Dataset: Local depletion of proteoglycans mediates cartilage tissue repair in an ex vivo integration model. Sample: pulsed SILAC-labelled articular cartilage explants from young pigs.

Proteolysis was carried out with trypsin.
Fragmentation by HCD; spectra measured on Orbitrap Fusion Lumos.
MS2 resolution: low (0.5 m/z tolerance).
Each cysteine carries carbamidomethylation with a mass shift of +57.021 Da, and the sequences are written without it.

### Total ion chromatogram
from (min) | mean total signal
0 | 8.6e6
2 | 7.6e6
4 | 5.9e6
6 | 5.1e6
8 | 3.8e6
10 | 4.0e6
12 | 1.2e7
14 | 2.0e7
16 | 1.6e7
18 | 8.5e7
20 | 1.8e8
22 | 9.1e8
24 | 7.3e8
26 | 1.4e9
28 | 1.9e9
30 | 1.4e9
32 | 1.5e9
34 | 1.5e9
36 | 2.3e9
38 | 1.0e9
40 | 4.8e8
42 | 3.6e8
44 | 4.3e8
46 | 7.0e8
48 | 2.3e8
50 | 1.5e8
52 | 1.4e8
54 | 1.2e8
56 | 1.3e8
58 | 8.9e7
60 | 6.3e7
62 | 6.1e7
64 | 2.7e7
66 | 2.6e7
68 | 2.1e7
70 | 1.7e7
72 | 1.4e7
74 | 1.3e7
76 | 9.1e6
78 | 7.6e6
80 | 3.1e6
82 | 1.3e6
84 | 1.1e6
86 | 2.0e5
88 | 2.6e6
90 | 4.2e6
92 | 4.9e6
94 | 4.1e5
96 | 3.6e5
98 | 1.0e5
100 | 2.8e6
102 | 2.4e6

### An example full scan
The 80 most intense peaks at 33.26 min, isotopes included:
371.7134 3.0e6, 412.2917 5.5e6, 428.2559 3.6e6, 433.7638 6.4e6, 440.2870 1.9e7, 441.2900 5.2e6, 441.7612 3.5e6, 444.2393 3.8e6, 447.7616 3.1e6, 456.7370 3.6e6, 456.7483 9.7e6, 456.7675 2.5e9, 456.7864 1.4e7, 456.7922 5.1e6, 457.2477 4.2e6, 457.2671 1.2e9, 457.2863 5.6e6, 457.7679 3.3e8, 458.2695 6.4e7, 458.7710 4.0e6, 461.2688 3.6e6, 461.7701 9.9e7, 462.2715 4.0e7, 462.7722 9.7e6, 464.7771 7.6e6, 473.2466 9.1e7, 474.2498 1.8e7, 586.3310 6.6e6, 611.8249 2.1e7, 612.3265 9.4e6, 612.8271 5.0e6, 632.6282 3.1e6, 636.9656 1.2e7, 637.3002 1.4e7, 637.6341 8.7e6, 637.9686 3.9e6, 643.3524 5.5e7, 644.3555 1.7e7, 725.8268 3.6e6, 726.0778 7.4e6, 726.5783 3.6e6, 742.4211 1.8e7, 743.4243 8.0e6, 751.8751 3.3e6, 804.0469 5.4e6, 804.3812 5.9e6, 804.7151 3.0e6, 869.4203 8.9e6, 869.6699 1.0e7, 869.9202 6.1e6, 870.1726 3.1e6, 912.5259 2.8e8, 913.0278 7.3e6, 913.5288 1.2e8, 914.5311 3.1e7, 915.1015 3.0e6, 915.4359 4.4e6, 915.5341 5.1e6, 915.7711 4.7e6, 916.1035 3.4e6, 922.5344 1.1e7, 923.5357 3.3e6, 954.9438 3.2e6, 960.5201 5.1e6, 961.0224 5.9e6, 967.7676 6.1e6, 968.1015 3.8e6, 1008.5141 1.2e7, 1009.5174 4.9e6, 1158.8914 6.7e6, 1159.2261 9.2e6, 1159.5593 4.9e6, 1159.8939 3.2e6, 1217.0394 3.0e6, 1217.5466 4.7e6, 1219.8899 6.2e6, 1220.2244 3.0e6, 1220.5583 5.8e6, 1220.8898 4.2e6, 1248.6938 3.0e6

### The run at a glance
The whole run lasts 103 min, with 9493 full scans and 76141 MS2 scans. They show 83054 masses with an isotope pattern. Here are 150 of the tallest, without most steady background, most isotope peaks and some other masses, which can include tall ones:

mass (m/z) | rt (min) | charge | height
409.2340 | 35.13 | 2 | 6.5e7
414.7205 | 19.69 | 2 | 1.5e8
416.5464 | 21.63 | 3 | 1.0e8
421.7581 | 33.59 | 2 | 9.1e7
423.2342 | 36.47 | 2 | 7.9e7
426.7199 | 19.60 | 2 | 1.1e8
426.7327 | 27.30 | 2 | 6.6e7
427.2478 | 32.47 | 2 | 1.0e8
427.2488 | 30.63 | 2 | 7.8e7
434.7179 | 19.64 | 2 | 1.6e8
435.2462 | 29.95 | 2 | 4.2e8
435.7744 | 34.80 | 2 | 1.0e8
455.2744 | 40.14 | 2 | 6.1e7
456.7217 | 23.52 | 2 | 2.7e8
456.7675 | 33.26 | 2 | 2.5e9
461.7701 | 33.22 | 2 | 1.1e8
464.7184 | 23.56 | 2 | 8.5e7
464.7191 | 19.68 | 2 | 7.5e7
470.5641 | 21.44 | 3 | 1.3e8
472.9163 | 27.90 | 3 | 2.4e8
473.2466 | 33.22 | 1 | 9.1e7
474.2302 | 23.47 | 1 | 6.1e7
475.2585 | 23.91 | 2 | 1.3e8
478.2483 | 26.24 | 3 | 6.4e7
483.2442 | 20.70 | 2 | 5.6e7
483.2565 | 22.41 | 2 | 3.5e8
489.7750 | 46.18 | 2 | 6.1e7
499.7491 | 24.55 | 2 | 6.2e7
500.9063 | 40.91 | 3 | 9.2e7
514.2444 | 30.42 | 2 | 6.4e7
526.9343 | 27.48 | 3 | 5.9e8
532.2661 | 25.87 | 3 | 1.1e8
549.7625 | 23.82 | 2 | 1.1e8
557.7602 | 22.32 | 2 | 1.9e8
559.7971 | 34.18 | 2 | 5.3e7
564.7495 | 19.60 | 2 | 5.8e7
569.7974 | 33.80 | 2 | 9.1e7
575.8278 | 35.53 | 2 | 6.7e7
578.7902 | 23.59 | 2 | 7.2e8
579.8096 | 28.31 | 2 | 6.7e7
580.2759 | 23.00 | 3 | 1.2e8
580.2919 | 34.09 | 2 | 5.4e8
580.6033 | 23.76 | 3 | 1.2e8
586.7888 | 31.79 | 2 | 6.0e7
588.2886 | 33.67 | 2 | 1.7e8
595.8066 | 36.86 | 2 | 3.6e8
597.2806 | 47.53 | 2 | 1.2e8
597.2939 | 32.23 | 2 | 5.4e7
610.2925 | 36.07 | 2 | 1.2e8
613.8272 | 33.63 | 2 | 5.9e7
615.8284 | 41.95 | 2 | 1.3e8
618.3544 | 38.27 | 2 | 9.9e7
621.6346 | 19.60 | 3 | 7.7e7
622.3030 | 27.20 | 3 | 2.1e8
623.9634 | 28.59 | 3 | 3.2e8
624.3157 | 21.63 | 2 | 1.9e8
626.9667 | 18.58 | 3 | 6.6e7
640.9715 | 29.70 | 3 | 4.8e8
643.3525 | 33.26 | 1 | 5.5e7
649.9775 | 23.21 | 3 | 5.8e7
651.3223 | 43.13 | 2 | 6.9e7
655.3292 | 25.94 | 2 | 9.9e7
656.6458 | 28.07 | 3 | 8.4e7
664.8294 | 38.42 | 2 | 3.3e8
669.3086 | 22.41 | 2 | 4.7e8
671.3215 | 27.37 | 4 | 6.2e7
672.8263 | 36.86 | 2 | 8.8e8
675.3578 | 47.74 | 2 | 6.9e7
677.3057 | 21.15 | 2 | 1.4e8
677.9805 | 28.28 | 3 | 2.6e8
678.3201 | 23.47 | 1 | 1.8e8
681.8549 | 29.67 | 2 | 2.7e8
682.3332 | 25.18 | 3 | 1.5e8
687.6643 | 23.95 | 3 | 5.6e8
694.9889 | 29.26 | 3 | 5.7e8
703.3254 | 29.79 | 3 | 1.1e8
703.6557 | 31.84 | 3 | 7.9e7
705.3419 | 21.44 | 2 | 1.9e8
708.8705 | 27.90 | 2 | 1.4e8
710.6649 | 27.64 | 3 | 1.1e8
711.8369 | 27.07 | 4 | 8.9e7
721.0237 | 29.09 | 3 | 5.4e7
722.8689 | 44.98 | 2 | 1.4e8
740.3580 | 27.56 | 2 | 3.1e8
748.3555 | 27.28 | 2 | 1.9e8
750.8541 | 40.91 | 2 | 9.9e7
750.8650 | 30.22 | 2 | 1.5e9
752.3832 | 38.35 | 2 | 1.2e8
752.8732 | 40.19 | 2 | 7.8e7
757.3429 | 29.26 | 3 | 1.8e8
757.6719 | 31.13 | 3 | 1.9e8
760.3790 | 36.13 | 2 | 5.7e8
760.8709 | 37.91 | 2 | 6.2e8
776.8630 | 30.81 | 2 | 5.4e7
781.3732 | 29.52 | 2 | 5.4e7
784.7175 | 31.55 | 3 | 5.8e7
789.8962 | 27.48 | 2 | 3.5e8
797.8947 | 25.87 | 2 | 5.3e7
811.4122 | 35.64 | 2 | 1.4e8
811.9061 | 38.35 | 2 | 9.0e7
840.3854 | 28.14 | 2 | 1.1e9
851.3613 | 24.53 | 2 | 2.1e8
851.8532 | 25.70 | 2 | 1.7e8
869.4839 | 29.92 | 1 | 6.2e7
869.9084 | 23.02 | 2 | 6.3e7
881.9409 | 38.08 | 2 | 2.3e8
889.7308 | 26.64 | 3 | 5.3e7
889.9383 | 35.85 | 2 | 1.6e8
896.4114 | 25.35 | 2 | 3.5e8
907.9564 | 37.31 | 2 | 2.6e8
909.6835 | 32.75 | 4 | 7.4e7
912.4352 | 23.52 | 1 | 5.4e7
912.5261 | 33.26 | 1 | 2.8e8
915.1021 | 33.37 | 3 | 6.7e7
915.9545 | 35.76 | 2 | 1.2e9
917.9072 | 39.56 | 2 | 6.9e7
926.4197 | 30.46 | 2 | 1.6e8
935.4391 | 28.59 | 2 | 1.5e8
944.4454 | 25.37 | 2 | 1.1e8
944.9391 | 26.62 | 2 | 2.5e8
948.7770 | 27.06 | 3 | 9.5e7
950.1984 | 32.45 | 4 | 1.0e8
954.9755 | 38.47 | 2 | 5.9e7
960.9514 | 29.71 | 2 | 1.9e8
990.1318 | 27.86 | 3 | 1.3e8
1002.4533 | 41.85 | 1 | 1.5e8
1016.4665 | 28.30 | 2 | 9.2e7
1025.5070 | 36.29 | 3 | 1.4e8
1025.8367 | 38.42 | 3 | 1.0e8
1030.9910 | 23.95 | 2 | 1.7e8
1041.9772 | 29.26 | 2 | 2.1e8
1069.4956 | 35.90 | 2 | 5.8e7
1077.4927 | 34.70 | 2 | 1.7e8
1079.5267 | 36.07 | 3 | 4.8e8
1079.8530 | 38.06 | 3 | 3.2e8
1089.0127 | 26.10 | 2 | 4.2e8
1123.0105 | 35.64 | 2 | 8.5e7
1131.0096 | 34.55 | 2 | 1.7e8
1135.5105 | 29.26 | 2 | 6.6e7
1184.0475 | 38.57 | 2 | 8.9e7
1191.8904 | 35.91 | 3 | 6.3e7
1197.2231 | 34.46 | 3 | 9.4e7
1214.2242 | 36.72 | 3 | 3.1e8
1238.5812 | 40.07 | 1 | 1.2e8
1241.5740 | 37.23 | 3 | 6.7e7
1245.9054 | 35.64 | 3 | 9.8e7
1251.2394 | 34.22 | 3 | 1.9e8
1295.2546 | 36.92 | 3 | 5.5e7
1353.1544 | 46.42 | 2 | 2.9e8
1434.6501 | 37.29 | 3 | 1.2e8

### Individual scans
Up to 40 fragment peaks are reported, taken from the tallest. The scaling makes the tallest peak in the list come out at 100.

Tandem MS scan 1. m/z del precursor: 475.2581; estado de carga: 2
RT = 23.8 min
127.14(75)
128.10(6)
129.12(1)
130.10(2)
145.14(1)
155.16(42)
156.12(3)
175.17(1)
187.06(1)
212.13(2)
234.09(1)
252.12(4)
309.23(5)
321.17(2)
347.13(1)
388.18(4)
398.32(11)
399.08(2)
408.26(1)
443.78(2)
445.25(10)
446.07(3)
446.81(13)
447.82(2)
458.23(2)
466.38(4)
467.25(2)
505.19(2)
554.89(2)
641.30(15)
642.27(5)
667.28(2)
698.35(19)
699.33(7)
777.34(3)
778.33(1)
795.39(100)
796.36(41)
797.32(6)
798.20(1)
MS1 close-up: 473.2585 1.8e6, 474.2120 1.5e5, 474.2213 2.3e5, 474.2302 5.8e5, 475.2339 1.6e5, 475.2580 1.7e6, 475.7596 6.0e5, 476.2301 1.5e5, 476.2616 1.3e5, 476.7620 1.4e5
Peak identities:
445.25 → y5
641.30 → y7
321.17 → y7 2+
698.35 → y8
795.39 → y9
398.32 → y9 2+
446.81 → y10 2+
155.16 → b2
252.12 → b3
309.23 → b4
777.34 → y9-H2O
127.14 → a2
466.38 → prec-H2O 2+
446.07 → y5 13C
642.27 → y7 13C
699.33 → y8 13C
796.36 → y9 13C
Likeliest peptide: GPPGPVGPSGK, probability 99%
Source protein: Collagen type II alpha 1 chain (COL2A1, A0A8D0WGK8)

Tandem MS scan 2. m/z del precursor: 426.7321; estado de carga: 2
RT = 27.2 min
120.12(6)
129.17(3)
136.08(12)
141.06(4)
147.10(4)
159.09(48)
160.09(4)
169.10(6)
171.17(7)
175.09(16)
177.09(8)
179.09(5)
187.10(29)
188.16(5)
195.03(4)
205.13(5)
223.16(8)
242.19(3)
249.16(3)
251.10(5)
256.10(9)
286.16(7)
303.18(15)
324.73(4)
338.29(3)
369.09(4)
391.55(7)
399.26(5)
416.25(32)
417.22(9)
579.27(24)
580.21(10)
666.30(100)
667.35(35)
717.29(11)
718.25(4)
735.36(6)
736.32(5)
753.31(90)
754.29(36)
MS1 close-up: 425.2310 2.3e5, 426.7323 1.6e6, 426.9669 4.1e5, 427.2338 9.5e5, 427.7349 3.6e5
Peak identities:
175.09 → y1
303.18 → y2
416.25 → y3
579.27 → y4
666.30 → y5
753.31 → y6
187.10 → b2
286.16 → y2-NH3
399.26 → y3-NH3
735.36 → y6-H2O
169.10 → b2-H2O
256.10 → b3-H2O
159.09 → a2
136.08 → immonium Y
417.22 → y3 13C
580.21 → y4 13C
667.35 → y5 13C
754.29 → y6 13C
Likeliest peptide: VSSYLQR, probability 99%
Source protein: Matrilin-3 (A0A8D1X8N0)

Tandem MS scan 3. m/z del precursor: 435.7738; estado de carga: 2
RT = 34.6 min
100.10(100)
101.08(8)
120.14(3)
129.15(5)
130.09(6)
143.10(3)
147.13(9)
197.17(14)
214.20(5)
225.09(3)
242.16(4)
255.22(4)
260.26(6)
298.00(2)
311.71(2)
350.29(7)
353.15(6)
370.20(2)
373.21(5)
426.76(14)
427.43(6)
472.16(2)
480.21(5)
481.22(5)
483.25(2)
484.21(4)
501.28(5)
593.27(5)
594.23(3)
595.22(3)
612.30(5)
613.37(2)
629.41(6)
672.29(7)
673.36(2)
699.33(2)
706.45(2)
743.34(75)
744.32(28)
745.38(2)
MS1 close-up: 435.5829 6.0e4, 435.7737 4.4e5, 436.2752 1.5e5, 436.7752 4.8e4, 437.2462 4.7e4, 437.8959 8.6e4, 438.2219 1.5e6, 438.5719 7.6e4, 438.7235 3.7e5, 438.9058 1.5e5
Peak identities:
147.13 → y1
260.26 → y2
373.21 → y3
501.28 → y4
629.41 → y5
370.20 → b3
129.15 → y1-H2O
130.09 → y1-NH3
612.30 → y5-NH3
225.09 → b2-NH3
353.15 → b3-NH3
480.21 → b4-H2O
593.27 → b5-H2O
706.45 → b6-H2O
214.20 → a2
426.76 → prec-H2O 2+
613.37 → y5-NH3 13C
Likeliest peptide: QLQQLLK, probability 99%
Source protein: Fibulin-7 (A0A481DUG5)

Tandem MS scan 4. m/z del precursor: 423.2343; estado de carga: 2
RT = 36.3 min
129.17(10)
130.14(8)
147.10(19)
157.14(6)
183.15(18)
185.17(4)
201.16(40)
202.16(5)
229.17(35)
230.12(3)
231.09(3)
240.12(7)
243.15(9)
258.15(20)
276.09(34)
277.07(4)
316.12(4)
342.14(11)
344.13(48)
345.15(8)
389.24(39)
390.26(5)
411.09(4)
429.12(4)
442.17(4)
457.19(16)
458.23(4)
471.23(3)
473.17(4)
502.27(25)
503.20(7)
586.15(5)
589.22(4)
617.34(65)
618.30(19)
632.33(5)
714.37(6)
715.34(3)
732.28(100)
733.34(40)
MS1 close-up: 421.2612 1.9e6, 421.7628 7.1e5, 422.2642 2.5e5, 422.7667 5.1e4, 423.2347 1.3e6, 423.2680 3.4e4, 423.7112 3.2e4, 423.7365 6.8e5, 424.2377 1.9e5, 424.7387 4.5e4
Peak identities:
147.10 → y1
276.09 → y2
389.24 → y3
502.27 → y4
617.34 → y5
732.28 → y6
229.17 → b2
344.13 → b3
457.19 → b4
129.17 → y1-H2O
258.15 → y2-H2O
714.37 → y6-H2O
201.16 → a2
316.12 → a3
243.15 → y4-H2O 2+ or y4-NH3 2+
390.26 → y3 13C
458.23 → b4 13C
503.20 → y4 13C
618.30 → y5 13C
733.34 → y6 13C
Likeliest peptide: LDDILEK, probability 99%
Source protein: Matrilin-3 (MATN3, F1SCU3)

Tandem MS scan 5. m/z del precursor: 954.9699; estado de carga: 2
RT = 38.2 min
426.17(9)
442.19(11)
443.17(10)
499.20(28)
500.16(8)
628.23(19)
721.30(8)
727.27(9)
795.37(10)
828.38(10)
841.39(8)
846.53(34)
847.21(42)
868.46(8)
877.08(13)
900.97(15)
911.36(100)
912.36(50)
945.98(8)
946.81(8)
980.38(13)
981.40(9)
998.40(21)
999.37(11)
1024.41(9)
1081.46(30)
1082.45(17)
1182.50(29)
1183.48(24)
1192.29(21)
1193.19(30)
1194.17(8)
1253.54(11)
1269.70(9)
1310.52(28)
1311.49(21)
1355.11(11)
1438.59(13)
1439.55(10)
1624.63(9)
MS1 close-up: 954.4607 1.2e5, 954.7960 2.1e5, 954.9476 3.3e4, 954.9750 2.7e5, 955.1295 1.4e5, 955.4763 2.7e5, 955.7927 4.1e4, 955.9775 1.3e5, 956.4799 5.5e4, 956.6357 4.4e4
Peak identities:
442.19 → y4
499.20 → y5
628.23 → y6
911.36 → y9
1024.41 → y10
1081.46 → y11
1182.50 → y12
1253.54 → y13
1310.52 → y14
1438.59 → y15
1624.63 → y17
877.08 → y18 2+
727.27 → b8
828.38 → b9
998.40 → b11
980.38 → b11-H2O
945.98 → prec-H2O 2+
500.16 → y5 13C
912.36 → y9 13C
999.37 → b11 13C
1082.45 → y11 13C
1183.48 → y12 13C
1311.49 → y14 13C
1439.55 → y15 13C
Likeliest peptide: GVQGEQGATGLP(ox)GIEGPP(ox)GR, probability 65%
Source protein: Collagen alpha-1(IX) chain (COL9A1, A0A8D1PQ72), if the peptide is right

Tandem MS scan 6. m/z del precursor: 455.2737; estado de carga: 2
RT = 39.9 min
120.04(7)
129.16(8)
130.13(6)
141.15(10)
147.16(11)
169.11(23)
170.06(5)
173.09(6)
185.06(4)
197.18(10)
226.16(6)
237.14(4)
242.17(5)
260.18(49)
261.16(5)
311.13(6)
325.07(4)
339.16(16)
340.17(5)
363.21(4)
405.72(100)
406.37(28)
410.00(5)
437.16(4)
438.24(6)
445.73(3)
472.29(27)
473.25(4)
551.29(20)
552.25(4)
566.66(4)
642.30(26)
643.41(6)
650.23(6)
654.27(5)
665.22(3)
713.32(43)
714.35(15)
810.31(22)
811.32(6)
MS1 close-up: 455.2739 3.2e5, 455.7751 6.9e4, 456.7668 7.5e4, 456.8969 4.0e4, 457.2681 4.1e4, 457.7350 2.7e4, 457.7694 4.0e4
Peak identities:
147.16 → y1
260.18 → y2
472.29 → y4
642.30 → y6
713.32 → y7
810.31 → y8
405.72 → y8 2+
197.18 → b2
325.07 → b4
438.24 → b5
650.23 → b7
129.16 → y1-H2O
242.17 → y2-H2O
169.11 → a2
473.25 → y4 13C
643.41 → y6 13C
714.35 → y7 13C
811.32 → y8 13C
Likeliest peptide: VPAGLPDLK, probability 99%
Source protein: Biglycan (A0A480XDR9)

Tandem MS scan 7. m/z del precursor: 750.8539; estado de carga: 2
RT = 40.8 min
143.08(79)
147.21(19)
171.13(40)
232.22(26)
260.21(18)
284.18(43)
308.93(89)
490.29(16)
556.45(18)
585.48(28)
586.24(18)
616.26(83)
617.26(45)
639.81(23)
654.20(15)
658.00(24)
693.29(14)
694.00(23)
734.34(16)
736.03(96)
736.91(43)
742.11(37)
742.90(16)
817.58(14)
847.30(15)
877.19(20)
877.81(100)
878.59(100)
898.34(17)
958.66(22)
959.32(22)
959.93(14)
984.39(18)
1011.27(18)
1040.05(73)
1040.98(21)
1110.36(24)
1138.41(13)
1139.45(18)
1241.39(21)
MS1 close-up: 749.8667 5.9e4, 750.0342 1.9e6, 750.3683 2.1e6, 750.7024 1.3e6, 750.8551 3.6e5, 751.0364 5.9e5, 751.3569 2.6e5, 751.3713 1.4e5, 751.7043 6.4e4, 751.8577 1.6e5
Peak identities:
147.21 → y1
260.21 → y2
490.29 → y4
734.34 → y6
847.30 → y7
984.39 → y8
658.00 → y11 2+
693.29 → y12 2+
654.20 → b6
1011.27 → b9
1110.36 → b10
1241.39 → b11
742.11 → prec-H2O 2+
Likeliest peptide: DASDQHIEDVMLK, probability 99%
Source protein: Collagen type IX alpha 2 chain (COL9A2, A0A4X1VU67)

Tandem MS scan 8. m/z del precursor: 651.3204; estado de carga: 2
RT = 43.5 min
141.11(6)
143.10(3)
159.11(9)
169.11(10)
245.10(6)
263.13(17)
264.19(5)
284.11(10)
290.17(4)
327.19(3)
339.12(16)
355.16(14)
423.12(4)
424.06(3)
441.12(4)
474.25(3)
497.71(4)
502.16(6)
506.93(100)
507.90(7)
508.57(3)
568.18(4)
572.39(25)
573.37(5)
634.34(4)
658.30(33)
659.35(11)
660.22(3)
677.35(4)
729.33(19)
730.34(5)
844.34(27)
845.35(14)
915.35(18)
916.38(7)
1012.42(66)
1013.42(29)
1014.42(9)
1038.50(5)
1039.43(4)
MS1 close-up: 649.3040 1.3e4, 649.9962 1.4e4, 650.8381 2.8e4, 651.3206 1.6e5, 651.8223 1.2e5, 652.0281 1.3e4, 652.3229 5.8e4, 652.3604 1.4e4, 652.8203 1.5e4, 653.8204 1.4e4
Peak identities:
658.30 → y5
729.33 → y6
844.34 → y7
915.35 → y8
1012.42 → y9
506.93 → y9 2+
572.39 → y10 2+
159.11 → b2
290.17 → b3
1014.42 → b10
497.71 → y9-H2O 2+
141.11 → b2-H2O
441.12 → b5-NH3
659.35 → y5 13C
730.34 → y6 13C
845.35 → y7 13C
916.38 → y8 13C
1013.42 → y9 13C
Likeliest peptide: SAMPADAPLCLR, probability 99%
Source protein: Fibromodulin (FMOD, A0A8D1W6S0)

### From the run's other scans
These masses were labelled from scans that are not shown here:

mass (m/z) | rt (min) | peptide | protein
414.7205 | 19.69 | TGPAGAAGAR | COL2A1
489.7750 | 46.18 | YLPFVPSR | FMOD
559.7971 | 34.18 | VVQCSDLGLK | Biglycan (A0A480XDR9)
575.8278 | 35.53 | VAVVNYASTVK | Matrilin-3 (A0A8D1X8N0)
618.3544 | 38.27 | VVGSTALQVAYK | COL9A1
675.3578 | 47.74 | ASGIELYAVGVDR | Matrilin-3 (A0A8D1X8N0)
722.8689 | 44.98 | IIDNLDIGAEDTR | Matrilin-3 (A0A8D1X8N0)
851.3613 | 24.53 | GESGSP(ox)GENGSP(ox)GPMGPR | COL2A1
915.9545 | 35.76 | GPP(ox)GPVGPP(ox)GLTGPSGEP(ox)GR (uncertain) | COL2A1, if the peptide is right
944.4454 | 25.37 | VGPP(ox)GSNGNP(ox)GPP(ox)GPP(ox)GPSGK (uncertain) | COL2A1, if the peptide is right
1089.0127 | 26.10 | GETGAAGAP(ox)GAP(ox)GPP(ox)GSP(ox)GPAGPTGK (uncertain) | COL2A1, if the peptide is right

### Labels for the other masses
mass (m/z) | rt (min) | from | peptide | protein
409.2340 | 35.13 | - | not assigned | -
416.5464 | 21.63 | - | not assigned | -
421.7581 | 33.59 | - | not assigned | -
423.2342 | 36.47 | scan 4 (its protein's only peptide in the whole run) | LDDILEK | MATN3 (rests on one peptide)
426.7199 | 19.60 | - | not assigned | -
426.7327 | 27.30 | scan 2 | VSSYLQR | Matrilin-3 (A0A8D1X8N0)
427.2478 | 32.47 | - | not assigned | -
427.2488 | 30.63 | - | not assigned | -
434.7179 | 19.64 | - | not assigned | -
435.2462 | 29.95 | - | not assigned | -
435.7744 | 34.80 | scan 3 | QLQQLLK | Fibulin-7 (A0A481DUG5)
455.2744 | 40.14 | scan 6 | VPAGLPDLK | Biglycan (A0A480XDR9)
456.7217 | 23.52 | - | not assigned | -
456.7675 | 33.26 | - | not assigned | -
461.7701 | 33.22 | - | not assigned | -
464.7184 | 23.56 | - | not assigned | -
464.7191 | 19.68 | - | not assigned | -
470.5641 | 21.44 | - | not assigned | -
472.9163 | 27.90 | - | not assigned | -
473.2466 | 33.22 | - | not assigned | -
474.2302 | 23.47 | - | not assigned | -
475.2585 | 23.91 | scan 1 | GPPGPVGPSGK | COL2A1
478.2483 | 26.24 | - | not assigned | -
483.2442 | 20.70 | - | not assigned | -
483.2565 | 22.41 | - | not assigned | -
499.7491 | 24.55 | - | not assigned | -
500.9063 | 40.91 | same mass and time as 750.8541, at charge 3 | DASDQHIEDVMLK | COL9A2
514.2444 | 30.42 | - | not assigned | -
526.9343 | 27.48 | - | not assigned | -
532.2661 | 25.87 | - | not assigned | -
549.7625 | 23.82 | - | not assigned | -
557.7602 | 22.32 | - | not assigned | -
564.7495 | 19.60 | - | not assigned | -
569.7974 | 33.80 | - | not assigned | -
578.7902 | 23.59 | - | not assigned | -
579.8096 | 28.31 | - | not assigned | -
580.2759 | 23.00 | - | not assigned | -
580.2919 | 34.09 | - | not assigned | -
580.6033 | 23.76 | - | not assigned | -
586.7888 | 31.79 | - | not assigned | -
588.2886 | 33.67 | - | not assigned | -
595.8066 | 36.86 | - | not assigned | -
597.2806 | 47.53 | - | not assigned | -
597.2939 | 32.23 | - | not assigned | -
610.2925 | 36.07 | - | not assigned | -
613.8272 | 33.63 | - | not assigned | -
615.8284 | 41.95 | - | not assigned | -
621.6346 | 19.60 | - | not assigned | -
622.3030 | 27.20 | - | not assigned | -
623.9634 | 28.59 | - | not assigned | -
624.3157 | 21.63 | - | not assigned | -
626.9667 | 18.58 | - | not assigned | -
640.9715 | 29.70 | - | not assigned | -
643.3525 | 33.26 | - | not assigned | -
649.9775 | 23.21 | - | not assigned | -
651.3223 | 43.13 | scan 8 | SAMPADAPLCLR | FMOD
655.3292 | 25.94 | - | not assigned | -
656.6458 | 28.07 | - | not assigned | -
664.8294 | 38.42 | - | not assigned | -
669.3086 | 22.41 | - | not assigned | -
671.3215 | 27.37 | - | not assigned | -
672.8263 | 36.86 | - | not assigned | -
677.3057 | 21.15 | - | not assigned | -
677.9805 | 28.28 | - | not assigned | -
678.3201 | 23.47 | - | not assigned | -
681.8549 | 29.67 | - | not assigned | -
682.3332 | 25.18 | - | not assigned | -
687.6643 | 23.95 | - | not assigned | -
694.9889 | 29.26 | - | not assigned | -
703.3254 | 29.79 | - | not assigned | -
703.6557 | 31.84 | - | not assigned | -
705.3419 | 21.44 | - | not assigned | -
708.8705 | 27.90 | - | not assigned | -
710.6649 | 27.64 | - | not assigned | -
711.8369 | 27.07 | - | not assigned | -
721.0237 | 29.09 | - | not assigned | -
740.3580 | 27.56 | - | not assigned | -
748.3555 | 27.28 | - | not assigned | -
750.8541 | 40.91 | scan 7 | DASDQHIEDVMLK | COL9A2
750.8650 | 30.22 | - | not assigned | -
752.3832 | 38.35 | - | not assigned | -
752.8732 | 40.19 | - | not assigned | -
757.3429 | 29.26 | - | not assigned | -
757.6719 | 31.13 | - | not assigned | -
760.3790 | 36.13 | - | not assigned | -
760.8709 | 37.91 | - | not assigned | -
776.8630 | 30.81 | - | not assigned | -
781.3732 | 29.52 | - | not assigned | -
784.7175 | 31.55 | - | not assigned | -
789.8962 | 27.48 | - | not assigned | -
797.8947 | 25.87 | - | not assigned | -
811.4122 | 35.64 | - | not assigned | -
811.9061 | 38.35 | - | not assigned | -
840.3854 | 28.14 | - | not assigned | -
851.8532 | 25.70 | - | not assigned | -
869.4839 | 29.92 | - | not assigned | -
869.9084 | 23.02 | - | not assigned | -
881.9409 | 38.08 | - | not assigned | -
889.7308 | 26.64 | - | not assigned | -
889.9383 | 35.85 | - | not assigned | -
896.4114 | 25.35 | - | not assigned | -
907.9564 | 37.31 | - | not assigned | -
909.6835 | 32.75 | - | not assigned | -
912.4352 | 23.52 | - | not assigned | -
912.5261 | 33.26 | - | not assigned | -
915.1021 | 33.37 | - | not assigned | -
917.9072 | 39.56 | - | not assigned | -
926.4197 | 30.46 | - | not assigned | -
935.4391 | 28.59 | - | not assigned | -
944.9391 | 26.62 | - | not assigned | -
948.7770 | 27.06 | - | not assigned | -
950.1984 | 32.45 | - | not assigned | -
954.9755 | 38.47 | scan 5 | GVQGEQGATGLP(ox)GIEGPP(ox)GR (uncertain) | COL9A1, if the peptide is right
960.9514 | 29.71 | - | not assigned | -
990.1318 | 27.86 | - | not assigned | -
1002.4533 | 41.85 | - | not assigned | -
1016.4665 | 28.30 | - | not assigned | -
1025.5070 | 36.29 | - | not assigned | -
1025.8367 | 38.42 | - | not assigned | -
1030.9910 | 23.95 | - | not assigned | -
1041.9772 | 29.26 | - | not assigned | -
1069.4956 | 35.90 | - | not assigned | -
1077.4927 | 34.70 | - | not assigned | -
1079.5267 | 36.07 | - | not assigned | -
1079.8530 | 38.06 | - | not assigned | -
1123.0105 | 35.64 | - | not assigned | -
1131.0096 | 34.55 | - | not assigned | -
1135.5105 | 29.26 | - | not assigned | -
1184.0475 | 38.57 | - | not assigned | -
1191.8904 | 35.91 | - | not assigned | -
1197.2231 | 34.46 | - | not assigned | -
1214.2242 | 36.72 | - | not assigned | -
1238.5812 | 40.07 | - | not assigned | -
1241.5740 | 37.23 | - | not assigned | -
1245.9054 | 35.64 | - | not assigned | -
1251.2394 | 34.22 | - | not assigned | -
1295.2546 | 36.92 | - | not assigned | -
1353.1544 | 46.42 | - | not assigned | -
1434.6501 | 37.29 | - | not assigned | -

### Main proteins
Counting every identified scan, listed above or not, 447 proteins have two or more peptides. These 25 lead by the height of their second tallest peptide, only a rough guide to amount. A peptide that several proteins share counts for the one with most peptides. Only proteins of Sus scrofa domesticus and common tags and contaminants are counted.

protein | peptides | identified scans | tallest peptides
Collagen type II alpha 1 chain (COL2A1, A0A8D0WGK8) | 58 | 191 | 1.5e9 1.2e9 4.2e8
Matrilin-3 (A0A8D1X8N0) | 39 | 113 | 1.4e8 6.9e7 6.7e7
Fibromodulin (FMOD, A0A8D1W6S0) | 15 | 52 | 6.9e7 6.1e7 4.0e7
Collagen alpha-1(IX) chain (COL9A1, A0A8D1PQ72) | 25 | 94 | 9.9e7 5.9e7 4.5e7
Biglycan (A0A480XDR9) | 17 | 101 | 6.1e7 5.3e7 4.0e7
Cartilage oligomeric matrix protein (COMP, A0A8D2BJ94) | 50 | 132 | 5.0e7 4.5e7 3.7e7
Collagen type IX alpha 2 chain (COL9A2, A0A4X1VU67) | 11 | 48 | 9.9e7 3.5e7 1.3e7
Matrilin-1 (MATN1, A0A4X1SK61) | 27 | 96 | 3.7e7 2.8e7 2.7e7
Hyaluronan and proteoglycan link protein 1 (HAPLN1, P10859) | 20 | 51 | 2.5e7 2.5e7 2.2e7
Proline and arginine rich end leucine rich repeat protein (PRELP, A0A8D0N186) | 17 | 77 | 4.1e7 2.3e7 2.0e7
Collagen alpha-2(XI) chain (COL11A2, A0A8D1LCT5) | 22 | 61 | 2.9e7 2.3e7 1.6e7
Aggrecan core protein (ACAN, Q29011) | 37 | 113 | 2.1e7 2.1e7 1.7e7
Collagen type XI alpha 1 chain (COL11A1, A0A4X1TLK2) | 23 | 36 | 2.3e7 2.0e7 2.0e7
Thrombospondin-1 (THBS1, A0A8D1EM25) | 54 | 134 | 1.6e7 1.4e7 1.1e7
Histone H4 (P62802) | 5 | 13 | 1.6e7 1.4e7 4.8e6
Albumin (ALB, P02769, Bos taurus), a common contaminant | 39 | 66 | 1.9e7 1.1e7 9.7e6
Histone H3.3 (H3-3A, Q71LE2) | 3 | 4 | 1.2e7 7.8e6 0
Glyceraldehyde-3-phosphate dehydrogenase (GAPDH, P00355) | 11 | 24 | 1.1e7 6.4e6 1.1e6
Fibronectin (A0A8D1YVG8) | 61 | 103 | 6.4e6 6.2e6 4.4e6
Decorin (DCN, Q9XSD9) | 8 | 18 | 9.7e6 6.2e6 3.2e6
Serpin H1 (A0A480U2E1) | 18 | 59 | 7.0e6 6.0e6 5.1e6
Alpha-2-HS-glycoprotein (AHSG, P12763, Bos taurus), a common contaminant | 11 | 23 | 8.6e6 6.0e6 2.6e6
Chondroadherin (CHAD, A0A8D0ZWX7) | 10 | 20 | 1.1e7 5.9e6 3.0e6
Histone H2A (A0A8D0Z2X7) | 3 | 7 | 2.2e7 5.6e6 2.9e5
phosphopyruvate hydratase (ENO1, A0A0B8RSY9) | 16 | 50 | 8.3e6 5.3e6 3.3e6